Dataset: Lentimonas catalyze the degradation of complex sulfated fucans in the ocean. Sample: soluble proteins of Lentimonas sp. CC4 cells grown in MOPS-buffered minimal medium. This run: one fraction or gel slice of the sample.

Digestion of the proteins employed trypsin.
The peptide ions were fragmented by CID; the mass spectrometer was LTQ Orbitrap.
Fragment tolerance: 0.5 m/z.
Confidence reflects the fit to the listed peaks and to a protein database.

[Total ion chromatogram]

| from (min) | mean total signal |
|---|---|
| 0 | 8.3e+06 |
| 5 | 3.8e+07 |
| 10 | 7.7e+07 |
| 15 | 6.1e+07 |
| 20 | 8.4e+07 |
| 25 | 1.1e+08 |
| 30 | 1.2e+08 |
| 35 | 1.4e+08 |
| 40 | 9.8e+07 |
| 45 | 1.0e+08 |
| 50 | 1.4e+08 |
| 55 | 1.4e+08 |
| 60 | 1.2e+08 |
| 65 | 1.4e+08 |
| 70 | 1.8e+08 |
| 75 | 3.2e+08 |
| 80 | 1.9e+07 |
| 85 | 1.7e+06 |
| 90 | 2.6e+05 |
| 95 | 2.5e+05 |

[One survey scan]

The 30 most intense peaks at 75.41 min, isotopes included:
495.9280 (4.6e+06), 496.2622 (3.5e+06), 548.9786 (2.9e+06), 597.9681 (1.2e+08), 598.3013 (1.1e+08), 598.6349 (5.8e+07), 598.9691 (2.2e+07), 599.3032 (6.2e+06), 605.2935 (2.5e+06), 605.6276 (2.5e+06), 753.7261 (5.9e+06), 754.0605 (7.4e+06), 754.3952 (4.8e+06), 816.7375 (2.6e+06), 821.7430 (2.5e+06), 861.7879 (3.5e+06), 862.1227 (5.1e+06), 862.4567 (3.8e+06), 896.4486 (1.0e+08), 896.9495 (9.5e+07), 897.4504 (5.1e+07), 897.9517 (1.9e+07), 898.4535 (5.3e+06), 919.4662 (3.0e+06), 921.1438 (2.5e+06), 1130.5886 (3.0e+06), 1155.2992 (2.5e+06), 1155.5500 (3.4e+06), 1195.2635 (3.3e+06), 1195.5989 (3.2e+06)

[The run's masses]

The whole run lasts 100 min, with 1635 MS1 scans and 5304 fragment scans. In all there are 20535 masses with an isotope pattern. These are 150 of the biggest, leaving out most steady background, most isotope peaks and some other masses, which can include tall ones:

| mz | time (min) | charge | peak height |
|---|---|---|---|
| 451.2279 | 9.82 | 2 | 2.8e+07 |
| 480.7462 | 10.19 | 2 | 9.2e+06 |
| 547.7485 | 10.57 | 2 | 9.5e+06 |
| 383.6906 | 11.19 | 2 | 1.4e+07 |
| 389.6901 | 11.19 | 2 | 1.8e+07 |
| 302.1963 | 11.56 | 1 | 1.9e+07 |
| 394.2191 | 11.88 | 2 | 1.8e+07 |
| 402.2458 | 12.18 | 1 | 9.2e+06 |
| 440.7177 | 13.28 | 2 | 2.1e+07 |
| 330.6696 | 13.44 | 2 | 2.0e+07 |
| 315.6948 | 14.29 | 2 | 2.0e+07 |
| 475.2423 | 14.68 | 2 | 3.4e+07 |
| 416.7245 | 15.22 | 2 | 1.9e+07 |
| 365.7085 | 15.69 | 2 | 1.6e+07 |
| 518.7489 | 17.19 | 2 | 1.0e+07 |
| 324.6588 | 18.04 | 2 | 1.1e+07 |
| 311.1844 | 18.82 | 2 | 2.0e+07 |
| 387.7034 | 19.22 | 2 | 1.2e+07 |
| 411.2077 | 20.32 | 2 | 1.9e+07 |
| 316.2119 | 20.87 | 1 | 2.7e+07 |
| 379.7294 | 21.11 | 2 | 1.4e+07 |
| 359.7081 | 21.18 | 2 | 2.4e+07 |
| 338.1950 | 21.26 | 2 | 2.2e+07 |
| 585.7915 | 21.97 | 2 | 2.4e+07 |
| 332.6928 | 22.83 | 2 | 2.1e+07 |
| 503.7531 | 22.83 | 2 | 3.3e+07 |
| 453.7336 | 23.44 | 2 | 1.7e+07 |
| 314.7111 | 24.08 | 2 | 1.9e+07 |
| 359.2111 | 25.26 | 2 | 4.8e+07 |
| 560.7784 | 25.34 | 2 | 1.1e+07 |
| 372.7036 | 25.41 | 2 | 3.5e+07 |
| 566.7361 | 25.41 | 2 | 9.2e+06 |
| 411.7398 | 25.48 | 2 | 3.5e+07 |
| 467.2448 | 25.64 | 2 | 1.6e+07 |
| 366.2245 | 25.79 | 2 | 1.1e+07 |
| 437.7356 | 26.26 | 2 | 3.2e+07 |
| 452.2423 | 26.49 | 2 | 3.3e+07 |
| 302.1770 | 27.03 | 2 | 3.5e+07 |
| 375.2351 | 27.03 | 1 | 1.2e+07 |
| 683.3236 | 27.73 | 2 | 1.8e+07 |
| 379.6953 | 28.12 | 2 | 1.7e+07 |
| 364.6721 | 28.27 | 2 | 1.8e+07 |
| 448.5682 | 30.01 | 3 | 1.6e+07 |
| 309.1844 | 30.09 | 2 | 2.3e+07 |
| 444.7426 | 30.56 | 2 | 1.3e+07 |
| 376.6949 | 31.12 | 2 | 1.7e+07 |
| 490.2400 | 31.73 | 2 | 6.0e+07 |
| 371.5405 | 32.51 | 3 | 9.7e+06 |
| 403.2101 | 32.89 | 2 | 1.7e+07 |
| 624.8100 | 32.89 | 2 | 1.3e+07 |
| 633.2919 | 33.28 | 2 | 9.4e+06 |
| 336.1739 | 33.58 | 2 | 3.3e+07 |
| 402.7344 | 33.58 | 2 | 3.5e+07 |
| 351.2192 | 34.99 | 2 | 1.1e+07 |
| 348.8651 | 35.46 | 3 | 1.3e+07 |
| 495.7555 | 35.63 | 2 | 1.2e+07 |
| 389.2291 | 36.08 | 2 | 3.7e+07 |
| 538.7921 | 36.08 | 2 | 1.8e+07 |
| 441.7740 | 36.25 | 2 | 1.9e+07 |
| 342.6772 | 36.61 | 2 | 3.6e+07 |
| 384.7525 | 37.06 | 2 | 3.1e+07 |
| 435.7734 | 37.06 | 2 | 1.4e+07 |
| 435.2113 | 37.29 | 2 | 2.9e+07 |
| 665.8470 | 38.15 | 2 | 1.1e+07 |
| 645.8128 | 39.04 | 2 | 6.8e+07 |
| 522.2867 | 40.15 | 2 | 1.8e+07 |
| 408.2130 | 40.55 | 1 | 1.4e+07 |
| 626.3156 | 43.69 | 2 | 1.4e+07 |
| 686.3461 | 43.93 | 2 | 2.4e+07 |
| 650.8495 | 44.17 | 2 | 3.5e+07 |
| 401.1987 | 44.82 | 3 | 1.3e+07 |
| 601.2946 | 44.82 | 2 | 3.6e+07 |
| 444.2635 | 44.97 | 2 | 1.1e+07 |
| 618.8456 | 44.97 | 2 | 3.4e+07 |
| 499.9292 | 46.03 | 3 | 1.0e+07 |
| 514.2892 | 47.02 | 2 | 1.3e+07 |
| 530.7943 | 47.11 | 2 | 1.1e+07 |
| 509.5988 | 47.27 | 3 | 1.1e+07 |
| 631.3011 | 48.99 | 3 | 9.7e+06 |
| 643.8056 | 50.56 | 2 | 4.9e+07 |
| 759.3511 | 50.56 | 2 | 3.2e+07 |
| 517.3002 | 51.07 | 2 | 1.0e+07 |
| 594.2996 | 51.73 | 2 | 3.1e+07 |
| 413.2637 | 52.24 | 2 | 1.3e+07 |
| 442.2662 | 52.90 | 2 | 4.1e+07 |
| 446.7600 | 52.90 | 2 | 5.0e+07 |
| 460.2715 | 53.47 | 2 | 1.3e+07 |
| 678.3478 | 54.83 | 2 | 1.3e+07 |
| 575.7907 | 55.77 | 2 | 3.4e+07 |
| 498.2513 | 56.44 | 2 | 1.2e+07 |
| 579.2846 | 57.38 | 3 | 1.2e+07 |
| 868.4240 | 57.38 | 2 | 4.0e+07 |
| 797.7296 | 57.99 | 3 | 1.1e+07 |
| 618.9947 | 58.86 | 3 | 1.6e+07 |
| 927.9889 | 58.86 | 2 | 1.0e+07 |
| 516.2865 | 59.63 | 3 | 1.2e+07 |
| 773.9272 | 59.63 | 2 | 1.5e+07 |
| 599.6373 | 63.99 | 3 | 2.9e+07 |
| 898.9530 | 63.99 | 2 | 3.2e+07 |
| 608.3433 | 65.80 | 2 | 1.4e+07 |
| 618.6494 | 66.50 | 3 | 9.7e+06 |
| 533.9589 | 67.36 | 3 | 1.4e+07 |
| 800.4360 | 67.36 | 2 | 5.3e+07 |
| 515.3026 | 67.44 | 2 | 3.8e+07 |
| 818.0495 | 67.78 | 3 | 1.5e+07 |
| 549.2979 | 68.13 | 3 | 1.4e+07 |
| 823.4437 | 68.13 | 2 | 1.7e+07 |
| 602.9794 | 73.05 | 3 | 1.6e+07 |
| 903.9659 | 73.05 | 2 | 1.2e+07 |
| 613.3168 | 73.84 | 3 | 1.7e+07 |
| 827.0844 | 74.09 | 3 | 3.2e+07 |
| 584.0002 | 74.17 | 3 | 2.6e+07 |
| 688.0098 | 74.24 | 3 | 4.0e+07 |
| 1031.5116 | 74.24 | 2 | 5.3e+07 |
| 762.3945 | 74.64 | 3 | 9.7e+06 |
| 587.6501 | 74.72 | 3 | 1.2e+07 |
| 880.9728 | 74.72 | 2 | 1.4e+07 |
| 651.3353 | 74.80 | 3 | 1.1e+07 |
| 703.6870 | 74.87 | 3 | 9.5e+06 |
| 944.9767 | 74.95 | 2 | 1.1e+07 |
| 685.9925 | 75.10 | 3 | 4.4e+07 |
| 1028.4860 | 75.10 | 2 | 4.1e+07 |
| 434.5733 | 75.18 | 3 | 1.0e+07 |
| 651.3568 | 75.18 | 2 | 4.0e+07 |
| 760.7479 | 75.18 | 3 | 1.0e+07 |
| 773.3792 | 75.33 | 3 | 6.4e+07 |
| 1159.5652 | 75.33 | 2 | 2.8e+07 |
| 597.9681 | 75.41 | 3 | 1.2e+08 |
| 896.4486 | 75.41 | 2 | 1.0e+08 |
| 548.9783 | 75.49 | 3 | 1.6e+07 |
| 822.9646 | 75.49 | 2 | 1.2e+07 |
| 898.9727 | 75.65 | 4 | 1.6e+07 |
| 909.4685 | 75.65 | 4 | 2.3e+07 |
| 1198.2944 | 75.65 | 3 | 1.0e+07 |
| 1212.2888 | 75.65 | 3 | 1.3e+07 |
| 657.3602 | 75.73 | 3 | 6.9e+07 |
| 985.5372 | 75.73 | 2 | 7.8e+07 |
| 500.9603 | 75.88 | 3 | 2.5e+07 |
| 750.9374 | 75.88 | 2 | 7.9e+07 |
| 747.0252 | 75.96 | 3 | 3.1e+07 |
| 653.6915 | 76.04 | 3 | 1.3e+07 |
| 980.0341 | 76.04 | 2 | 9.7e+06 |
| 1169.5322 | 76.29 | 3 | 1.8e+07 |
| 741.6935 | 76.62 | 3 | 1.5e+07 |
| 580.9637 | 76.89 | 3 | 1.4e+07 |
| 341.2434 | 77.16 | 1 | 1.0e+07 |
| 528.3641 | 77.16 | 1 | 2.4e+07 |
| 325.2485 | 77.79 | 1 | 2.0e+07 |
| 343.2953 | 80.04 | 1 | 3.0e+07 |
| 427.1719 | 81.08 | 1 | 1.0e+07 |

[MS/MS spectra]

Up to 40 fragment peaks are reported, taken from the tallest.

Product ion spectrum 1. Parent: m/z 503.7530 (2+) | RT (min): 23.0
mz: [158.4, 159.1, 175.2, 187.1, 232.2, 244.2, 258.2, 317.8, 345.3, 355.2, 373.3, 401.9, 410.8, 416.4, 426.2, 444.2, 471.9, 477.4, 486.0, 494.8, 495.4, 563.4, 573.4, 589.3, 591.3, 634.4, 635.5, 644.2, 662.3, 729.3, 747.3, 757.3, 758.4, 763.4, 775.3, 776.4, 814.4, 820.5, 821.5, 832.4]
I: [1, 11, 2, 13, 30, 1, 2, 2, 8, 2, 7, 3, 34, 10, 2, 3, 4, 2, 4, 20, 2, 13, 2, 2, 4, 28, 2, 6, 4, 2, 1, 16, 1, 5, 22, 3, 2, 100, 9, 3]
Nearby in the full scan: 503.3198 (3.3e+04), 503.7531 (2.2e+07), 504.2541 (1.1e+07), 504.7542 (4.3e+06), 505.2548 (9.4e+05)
Annotated peaks: y1+ +R = 175.2; y2+ +G = 232.2; y3+ +I = 345.3; y4+ +A = 416.4; y5+ +M[Oxidation] = 563.4; y6+ +A = 634.4; y7+ +E = 763.4; y8+ +G = 820.5; y8++ = 410.8; b2+ +SV = 187.1; b3+ +G = 244.2; b4+ +E = 373.3; b5+ +A = 444.2; b6+ +M[Oxidation] = 591.3; b7+ +A = 662.3; b8+ +I = 775.3; b9+ +G = 832.4; y8-H2O++ = 401.9; b4-H2O+ = 355.2; b5-H2O+ = 426.2; b6-H2O+ = 573.4; b7-H2O+ = 644.2; b8-H2O+ = 757.3; b9-H2O+ = 814.4; a2+ = 159.1; prec-H2O++ = 494.8; y6+ isotope = 635.5; b8-H2O+ isotope = 758.4; b8+ isotope = 776.4; y8+ isotope = 821.5
Peptide: SVGEAM[Oxidation]AIGR (prob. 99%)

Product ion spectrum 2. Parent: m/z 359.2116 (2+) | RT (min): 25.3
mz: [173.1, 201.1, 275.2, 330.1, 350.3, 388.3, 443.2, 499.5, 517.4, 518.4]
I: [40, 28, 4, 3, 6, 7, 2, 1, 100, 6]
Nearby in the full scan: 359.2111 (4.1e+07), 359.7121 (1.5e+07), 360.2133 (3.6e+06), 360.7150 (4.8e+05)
Annotated peaks: y3+ +GAK = 275.2; y4+ +I = 388.3; y5+ +E = 517.4; b2+ +SL = 201.1; b3+ +E = 330.1; b4+ +I = 443.2; a2+ = 173.1; prec-H2O++ = 350.3; y5+ isotope = 518.4
Peptide: SLEIGAK (prob. 95%)

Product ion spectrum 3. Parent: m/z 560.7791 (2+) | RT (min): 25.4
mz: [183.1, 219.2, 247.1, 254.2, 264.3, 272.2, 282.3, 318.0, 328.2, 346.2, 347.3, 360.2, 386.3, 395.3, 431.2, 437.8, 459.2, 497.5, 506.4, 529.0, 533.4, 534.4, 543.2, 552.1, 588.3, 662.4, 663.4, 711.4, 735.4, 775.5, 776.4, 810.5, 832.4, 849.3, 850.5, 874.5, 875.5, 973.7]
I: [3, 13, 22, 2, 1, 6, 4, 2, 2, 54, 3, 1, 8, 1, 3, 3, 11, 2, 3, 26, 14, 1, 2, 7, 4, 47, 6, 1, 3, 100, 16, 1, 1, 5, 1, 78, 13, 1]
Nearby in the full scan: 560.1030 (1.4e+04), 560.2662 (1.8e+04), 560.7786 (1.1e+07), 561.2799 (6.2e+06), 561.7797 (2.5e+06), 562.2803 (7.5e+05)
Annotated peaks: y2+ +PR = 272.2; y3+ +N = 386.3; y4+ +M[Oxidation] = 533.4; y5+ +E = 662.4; y6+ +I = 775.5; y7+ +V = 874.5; y7++ = 437.8; b2+ +M[Oxidation]V = 247.1; b3+ +V = 346.2; b4+ +I = 459.2; b5+ +E = 588.3; b6+ +M[Oxidation] = 735.4; b7+ +N = 849.3; y2-H2O+ = 254.2; b3-H2O+ = 328.2; b7-NH3+ = 832.4; a2+ = 219.2; a4+ = 431.2; prec-H2O++ = 552.1; y4+ isotope = 534.4; y5+ isotope = 663.4; y6+ isotope = 776.4; b7+ isotope = 850.5; y7+ isotope = 875.5
Peptide: M[Oxidation]VVIEM[Oxidation]NPR (prob. 99%)

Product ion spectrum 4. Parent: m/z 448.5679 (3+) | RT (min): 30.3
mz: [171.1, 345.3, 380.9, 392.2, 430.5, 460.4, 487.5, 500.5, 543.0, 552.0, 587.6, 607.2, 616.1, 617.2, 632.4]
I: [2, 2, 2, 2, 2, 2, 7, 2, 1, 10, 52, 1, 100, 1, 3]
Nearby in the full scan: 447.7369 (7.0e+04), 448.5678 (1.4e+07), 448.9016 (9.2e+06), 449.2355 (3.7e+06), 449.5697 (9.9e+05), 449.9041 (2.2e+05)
Annotated peaks: y3+ +VAR = 345.3; y6+ +GDD = 632.4; y7++ +K = 380.9; y9++ +NV = 487.5; y10++ +E = 552.0; y11++ +A = 587.6; y12++ +G = 616.1; b2+ +LG = 171.1; b10++ = 500.5
Peptide: LGAENVKGDDVAR (prob. 99%)

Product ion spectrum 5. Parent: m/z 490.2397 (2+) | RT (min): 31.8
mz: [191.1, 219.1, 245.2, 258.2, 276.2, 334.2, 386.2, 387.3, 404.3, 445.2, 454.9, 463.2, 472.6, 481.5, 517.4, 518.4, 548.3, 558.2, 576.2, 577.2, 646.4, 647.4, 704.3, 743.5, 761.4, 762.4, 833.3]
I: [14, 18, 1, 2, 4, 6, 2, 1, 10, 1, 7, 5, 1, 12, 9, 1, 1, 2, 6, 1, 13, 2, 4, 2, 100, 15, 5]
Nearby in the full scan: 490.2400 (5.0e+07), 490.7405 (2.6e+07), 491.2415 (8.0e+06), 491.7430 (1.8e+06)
Annotated peaks: y2+ +EK = 276.2; y3+ +Q = 404.3; y4+ +I = 517.4; y5+ +E = 646.4; y6+ +D = 761.4; y7++ +F = 454.9; b2+ +AF = 219.1; b3+ +D = 334.2; b4+ +E = 463.2; b5+ +I = 576.2; b6+ +Q = 704.3; b7+ +E = 833.3; y2-H2O+ = 258.2; b4-H2O+ = 445.2; b5-H2O+ = 558.2; a2+ = 191.1; prec-H2O++ = 481.5; y4+ isotope = 518.4; b5+ isotope = 577.2; y5+ isotope = 647.4; y6+ isotope = 762.4
Peptide: AFDEIQEK (prob. 99%)

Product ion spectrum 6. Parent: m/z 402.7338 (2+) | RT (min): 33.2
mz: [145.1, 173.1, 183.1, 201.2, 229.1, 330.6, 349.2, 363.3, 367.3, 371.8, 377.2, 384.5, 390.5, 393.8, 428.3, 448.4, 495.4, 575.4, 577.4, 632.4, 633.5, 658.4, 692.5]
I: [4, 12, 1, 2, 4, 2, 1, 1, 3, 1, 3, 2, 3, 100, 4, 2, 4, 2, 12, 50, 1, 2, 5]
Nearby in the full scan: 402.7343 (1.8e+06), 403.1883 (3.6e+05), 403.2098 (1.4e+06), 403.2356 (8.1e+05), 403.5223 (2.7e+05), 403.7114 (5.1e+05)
Annotated peaks: y4+ = 428.3; y5+ +F = 575.4; y6+ +G = 632.4; y7++ +T = 367.3; b2+ +AT = 173.1; b4+ +GF = 377.2; b7+ +PIA = 658.4; a2+ = 145.1; prec-H2O++ = 393.8; y6+ isotope = 633.5
Peptide: ATGFPIAK (prob. 99%)

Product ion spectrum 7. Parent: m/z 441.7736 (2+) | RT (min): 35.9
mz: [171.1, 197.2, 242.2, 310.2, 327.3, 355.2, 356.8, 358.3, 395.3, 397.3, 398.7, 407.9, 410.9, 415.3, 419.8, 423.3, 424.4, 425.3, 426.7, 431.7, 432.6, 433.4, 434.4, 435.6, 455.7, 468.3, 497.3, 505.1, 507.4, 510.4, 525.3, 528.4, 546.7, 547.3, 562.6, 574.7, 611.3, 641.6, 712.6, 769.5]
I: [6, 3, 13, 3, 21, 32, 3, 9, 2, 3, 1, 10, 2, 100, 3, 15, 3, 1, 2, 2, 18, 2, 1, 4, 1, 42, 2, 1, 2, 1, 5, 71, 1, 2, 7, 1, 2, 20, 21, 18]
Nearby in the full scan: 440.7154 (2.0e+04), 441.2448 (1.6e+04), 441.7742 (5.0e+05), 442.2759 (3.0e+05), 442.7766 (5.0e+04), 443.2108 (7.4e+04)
Annotated peaks: y4+ = 358.3; y5+ +G = 415.3; y6+ +I = 528.4; y7+ +L = 641.6; y8+ +A = 712.6; y8++ = 356.8; y9+ +G = 769.5; b2+ +IG = 171.1; b3+ +A = 242.2; b4+ +L = 355.2; b5+ +I = 468.3; b6+ +G = 525.3; y5-H2O+ = 397.3; b6-H2O+ = 507.4; a4+ = 327.3; prec-H2O++ = 432.6
Peptide: IGALIGPGGK (prob. 99%)

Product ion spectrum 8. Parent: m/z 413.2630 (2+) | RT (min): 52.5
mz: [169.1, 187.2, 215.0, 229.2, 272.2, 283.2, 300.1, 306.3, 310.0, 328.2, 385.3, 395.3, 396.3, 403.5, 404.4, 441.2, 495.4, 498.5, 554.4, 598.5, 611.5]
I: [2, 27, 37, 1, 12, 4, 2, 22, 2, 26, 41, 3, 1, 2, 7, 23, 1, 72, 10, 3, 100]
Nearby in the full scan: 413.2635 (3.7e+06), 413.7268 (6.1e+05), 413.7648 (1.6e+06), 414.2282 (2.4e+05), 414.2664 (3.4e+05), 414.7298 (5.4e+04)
Annotated peaks: y2+ +PR = 272.2; y3+ +I = 385.3; y4+ +L = 498.5; y5+ +I = 611.5; y5++ = 306.3; b2+ +DV = 215.0; b3+ +I = 328.2; b4+ +L = 441.2; b5+ +I = 554.4; a2+ = 187.2; prec-H2O++ = 404.4
Peptide: DVILIPR (prob. 95%)

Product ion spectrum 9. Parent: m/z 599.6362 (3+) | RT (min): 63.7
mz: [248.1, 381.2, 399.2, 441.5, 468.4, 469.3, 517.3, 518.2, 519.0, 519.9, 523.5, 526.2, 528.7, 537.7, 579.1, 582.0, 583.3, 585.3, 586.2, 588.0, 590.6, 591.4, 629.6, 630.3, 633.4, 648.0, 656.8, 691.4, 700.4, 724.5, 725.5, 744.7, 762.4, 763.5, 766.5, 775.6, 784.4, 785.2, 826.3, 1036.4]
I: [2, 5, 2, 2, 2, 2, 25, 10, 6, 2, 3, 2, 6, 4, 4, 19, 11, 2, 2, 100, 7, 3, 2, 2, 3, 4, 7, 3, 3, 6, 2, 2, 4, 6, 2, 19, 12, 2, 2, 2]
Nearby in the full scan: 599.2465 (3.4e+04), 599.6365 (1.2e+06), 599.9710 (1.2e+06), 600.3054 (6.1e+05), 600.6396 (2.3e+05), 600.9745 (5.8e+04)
Annotated peaks: y6+ = 724.5; y10++ = 583.3; y11++ +F = 656.8; y14++ +PAS = 784.4; b4+ = 399.2; b6+ +SF = 633.4; b7+ +E = 762.4; b14++ = 775.6; b4-H2O+ = 381.2; b14-H2O++ = 766.5; y6+ isotope = 725.5
Peptide: ETPASFEPTIDYVVTK (prob. 99%)

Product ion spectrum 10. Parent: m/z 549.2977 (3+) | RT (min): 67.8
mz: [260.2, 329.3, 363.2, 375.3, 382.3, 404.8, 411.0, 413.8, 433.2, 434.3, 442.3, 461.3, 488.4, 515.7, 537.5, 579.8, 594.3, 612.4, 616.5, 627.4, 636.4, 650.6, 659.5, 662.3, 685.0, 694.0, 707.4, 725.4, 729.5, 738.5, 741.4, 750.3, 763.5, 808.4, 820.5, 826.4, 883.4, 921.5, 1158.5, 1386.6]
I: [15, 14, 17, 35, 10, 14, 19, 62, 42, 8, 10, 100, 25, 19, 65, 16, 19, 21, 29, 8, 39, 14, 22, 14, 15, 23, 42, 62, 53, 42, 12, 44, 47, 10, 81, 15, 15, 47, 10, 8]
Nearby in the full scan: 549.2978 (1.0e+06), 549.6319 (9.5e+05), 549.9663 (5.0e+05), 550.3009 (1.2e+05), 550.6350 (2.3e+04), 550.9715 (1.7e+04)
Annotated peaks: y2+ +LK = 260.2; y3+ +D = 375.3; y4+ +L = 488.4; y5+ +Q = 616.5; y6+ +F = 763.5; y6++ = 382.3; y7+ +G = 820.5; y7++ = 411.0; y8+ +T = 921.5; y8++ = 461.3; b7+ = 612.4; b8+ +I = 725.4; b8++ = 363.2; b9+ +T = 826.4; b9++ = 413.8; b10+ +G = 883.4; b10++ = 442.3; b11++ +F = 515.7; b12+ +Q = 1158.5; b12++ = 579.8; b13++ +L = 636.4; b14+ +D = 1386.6; b15++ +L = 750.3; b7-H2O+ = 594.3; b8-H2O+ = 707.4; b9-H2O+ = 808.4; b9-H2O++ = 404.8; b10-H2O++ = 433.2; b13-H2O++ = 627.4; b14-H2O++ = 685.0; b15-H2O++ = 741.4; b14++ or y13-H2O++ = 694.0
Peptide: IAGTPDGITGFQLDLK (prob. 99%)

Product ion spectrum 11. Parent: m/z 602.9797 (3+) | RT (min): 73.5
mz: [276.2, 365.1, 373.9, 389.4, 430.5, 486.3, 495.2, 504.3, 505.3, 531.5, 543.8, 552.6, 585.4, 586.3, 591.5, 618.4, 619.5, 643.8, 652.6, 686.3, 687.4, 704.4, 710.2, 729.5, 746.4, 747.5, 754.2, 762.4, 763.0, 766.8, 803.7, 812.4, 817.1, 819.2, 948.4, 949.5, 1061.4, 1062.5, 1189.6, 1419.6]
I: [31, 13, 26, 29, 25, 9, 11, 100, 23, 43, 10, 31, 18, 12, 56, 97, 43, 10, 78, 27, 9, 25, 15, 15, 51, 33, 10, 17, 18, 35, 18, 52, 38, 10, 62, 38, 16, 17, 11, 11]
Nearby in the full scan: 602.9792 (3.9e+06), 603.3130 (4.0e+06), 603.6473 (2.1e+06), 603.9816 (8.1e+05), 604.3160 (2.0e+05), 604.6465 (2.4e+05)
Annotated peaks: y2+ +TR = 276.2; y3+ +I = 389.4; y5+ +ND = 618.4; y6+ +Q = 746.4; y6++ = 373.9; y7++ +L = 430.5; y8++ +E = 495.2; y9++ +D = 552.6; y13++ = 762.4; y14++ +V = 812.4; b7+ = 704.4; b9+ +DE = 948.4; b10++ +L = 531.5; b11+ +Q = 1189.6; b13++ +ND = 710.2; b14++ +I = 766.8; b15++ +T = 817.1; b5-H2O+ or y4-H2O+ = 486.3; y4+ or b5+ = 504.3; y11++ or b12++ = 652.6; y5+ isotope = 619.5; b9+ isotope = 949.5
Peptide: LAVGYSLDELQNDITR (prob. 99%)

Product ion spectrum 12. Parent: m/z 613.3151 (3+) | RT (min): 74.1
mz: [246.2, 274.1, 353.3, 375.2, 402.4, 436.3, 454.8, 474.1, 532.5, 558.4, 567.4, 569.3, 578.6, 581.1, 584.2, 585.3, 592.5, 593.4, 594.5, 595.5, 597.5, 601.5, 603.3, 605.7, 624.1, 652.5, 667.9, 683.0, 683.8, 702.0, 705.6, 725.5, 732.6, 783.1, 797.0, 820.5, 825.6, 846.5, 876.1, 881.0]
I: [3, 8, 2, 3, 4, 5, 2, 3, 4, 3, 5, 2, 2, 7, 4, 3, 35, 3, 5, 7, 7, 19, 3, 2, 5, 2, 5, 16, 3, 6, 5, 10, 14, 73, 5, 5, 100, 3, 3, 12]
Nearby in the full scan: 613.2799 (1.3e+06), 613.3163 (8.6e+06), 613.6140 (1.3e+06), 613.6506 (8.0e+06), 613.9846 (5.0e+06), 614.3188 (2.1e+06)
Annotated peaks: y4+ = 436.3; y6+ +GV = 592.5; y7+ +L = 705.6; y8+ +D = 820.5; y10++ +DK = 532.5; y13++ +MGL = 683.0; y14++ +V = 732.6; y15++ +E = 797.0; y16++ +G = 825.6; y17++ +T = 876.1; b3+ +STG = 246.2; b4+ +E = 375.2; b11++ = 567.4; b12++ +L = 624.1; b13++ +G = 652.5; b14++ +V = 702.0; b17++ +AFA = 846.5; y6+ isotope = 593.4
Peptide: STGEVMGLDKDLGVAFAK (prob. 99%)

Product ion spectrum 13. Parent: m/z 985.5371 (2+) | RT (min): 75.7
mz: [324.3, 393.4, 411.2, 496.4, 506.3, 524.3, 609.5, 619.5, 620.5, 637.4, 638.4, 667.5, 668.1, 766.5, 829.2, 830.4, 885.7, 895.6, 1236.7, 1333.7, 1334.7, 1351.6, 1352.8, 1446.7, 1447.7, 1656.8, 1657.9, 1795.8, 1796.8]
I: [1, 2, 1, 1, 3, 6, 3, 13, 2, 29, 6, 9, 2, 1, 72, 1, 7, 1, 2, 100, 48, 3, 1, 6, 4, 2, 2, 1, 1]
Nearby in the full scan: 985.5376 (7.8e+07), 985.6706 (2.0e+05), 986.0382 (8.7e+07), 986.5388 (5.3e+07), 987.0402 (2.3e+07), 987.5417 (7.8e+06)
Annotated peaks: y6+ = 766.5; y7+ +E = 895.6; y11+ = 1333.7; y11++ = 667.5; y12+ +L = 1446.7; y14+ +PI = 1656.8; y14++ = 829.2; y15++ +L = 885.7; b4+ = 411.2; b5+ +I = 524.3; b6+ +L = 637.4; b12+ = 1351.6; b5-H2O+ = 506.3; a6+ = 609.5; y5+ or b6-H2O+ = 619.5; b6+ isotope = 638.4; y11+ isotope = 1334.7; b12+ isotope = 1352.8; y12+ isotope = 1447.7; y14+ isotope = 1657.9
Peptide: SLLPILPPEDEFPYAIR (prob. 99%)

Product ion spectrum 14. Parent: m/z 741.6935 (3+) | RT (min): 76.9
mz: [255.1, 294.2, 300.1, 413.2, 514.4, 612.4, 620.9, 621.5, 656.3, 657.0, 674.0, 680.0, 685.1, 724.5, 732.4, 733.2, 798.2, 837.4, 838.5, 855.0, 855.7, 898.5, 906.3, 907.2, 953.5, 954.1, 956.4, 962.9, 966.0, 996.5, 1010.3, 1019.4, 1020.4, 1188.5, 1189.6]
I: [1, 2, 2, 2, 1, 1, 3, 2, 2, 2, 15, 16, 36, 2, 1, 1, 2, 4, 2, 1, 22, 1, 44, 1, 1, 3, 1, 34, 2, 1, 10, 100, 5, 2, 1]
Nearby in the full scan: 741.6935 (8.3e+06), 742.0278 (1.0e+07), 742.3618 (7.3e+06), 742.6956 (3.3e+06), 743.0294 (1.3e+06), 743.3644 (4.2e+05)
Annotated peaks: y10++ = 620.9; y11++ +A = 656.3; y12++ +G = 685.1; y14++ +IL = 798.2; y16++ +TD = 906.3; y17++ +L = 962.9; y18++ +I = 1019.4; y18+++ = 680.0; b3+ +SVI = 300.1; b4+ +L = 413.2; b8-H2O+ = 837.4; b13-H2O++ or y18-H2O+++ = 674.0; y15++ or b8+ = 855.7; y18-H2O++ or y18-NH3++ = 1010.3; b8-H2O+ isotope = 838.5
Peptide: SVILTDILGAEDHFGDMDFK (prob. 99%)

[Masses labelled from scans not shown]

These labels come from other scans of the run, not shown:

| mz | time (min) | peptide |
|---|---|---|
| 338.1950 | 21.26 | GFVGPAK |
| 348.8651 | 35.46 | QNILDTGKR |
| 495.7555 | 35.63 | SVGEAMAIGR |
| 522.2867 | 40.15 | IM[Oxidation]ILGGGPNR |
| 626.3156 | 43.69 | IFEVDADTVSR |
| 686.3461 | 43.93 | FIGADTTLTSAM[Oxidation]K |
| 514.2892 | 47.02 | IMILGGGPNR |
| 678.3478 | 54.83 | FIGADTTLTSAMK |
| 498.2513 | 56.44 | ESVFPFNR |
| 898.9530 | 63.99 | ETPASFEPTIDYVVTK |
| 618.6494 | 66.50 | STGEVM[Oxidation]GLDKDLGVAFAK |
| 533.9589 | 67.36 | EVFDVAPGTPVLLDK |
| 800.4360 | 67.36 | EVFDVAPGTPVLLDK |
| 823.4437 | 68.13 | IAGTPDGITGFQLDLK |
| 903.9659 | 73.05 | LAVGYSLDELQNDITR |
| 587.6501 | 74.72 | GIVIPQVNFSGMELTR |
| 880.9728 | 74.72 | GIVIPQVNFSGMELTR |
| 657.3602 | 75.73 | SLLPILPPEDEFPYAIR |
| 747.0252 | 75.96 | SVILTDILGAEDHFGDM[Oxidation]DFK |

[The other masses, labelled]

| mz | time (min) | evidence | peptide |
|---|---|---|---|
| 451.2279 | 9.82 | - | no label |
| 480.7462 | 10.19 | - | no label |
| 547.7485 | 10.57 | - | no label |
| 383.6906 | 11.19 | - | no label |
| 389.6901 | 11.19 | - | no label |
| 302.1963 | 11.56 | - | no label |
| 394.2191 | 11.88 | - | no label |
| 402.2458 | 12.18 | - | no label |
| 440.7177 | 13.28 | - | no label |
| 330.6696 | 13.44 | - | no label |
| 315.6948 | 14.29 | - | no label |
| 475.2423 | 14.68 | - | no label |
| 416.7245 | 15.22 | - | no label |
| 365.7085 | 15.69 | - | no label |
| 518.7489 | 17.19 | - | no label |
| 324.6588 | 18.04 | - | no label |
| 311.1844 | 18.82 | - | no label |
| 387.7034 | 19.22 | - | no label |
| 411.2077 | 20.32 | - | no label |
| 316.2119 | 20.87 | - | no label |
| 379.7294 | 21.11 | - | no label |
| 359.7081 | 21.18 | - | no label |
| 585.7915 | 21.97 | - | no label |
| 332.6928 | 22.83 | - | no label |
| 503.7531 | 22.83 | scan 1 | SVGEAM[Oxidation]AIGR |
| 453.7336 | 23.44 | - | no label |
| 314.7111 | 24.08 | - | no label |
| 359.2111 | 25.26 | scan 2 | SLEIGAK |
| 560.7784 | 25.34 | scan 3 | M[Oxidation]VVIEM[Oxidation]NPR |
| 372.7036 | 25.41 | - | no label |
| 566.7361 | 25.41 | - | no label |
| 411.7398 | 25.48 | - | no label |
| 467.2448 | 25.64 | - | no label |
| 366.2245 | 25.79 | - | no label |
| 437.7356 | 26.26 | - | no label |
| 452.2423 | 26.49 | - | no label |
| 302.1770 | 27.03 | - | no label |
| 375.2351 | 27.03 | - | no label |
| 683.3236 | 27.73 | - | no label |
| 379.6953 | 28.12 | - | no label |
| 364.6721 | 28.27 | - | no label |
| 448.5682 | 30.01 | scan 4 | LGAENVKGDDVAR |
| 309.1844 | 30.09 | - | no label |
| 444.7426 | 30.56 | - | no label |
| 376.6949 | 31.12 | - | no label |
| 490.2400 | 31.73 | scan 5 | AFDEIQEK |
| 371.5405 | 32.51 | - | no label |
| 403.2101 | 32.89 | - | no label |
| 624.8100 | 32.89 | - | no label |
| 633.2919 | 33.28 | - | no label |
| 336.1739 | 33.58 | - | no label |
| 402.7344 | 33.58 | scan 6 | ATGFPIAK |
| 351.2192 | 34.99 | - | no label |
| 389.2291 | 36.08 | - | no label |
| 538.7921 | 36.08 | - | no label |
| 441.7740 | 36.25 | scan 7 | IGALIGPGGK |
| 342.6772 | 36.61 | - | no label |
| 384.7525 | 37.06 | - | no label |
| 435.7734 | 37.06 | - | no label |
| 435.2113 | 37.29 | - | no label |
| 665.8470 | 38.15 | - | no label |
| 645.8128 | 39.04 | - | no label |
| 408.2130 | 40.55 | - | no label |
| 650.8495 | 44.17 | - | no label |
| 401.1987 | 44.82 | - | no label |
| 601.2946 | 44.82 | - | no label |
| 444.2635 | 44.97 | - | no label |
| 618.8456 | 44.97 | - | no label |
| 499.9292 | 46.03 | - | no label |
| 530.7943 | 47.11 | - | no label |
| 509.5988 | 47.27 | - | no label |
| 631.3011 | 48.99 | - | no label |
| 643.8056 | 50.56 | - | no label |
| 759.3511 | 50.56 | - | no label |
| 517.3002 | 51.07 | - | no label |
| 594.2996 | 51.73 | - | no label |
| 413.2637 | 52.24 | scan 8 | DVILIPR |
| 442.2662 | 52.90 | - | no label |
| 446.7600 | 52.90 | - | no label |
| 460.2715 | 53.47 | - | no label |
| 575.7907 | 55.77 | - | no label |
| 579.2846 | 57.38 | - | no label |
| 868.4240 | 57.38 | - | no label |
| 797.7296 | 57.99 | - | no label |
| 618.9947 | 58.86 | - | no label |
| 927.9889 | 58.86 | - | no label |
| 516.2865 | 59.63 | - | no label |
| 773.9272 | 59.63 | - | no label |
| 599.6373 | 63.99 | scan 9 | ETPASFEPTIDYVVTK |
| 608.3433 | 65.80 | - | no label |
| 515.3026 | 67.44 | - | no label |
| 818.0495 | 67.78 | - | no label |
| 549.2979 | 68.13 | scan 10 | IAGTPDGITGFQLDLK |
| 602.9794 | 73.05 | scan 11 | LAVGYSLDELQNDITR |
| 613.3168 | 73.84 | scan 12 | STGEVMGLDKDLGVAFAK |
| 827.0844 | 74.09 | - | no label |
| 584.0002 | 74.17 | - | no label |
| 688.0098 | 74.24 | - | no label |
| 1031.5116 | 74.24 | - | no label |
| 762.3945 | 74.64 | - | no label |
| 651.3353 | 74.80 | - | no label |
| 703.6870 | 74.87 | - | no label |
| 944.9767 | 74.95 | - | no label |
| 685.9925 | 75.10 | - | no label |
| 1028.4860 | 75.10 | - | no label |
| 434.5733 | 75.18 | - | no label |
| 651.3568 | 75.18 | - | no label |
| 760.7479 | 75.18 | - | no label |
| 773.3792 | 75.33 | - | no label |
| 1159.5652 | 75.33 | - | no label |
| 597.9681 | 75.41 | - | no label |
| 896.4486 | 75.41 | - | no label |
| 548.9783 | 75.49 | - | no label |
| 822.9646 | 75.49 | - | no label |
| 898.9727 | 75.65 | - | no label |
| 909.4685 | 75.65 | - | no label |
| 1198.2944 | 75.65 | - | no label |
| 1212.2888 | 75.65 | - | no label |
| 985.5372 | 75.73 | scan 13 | SLLPILPPEDEFPYAIR |
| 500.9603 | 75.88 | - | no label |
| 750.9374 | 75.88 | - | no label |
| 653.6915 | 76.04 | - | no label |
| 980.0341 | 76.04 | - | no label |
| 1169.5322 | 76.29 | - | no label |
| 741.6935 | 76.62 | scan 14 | SVILTDILGAEDHFGDMDFK |
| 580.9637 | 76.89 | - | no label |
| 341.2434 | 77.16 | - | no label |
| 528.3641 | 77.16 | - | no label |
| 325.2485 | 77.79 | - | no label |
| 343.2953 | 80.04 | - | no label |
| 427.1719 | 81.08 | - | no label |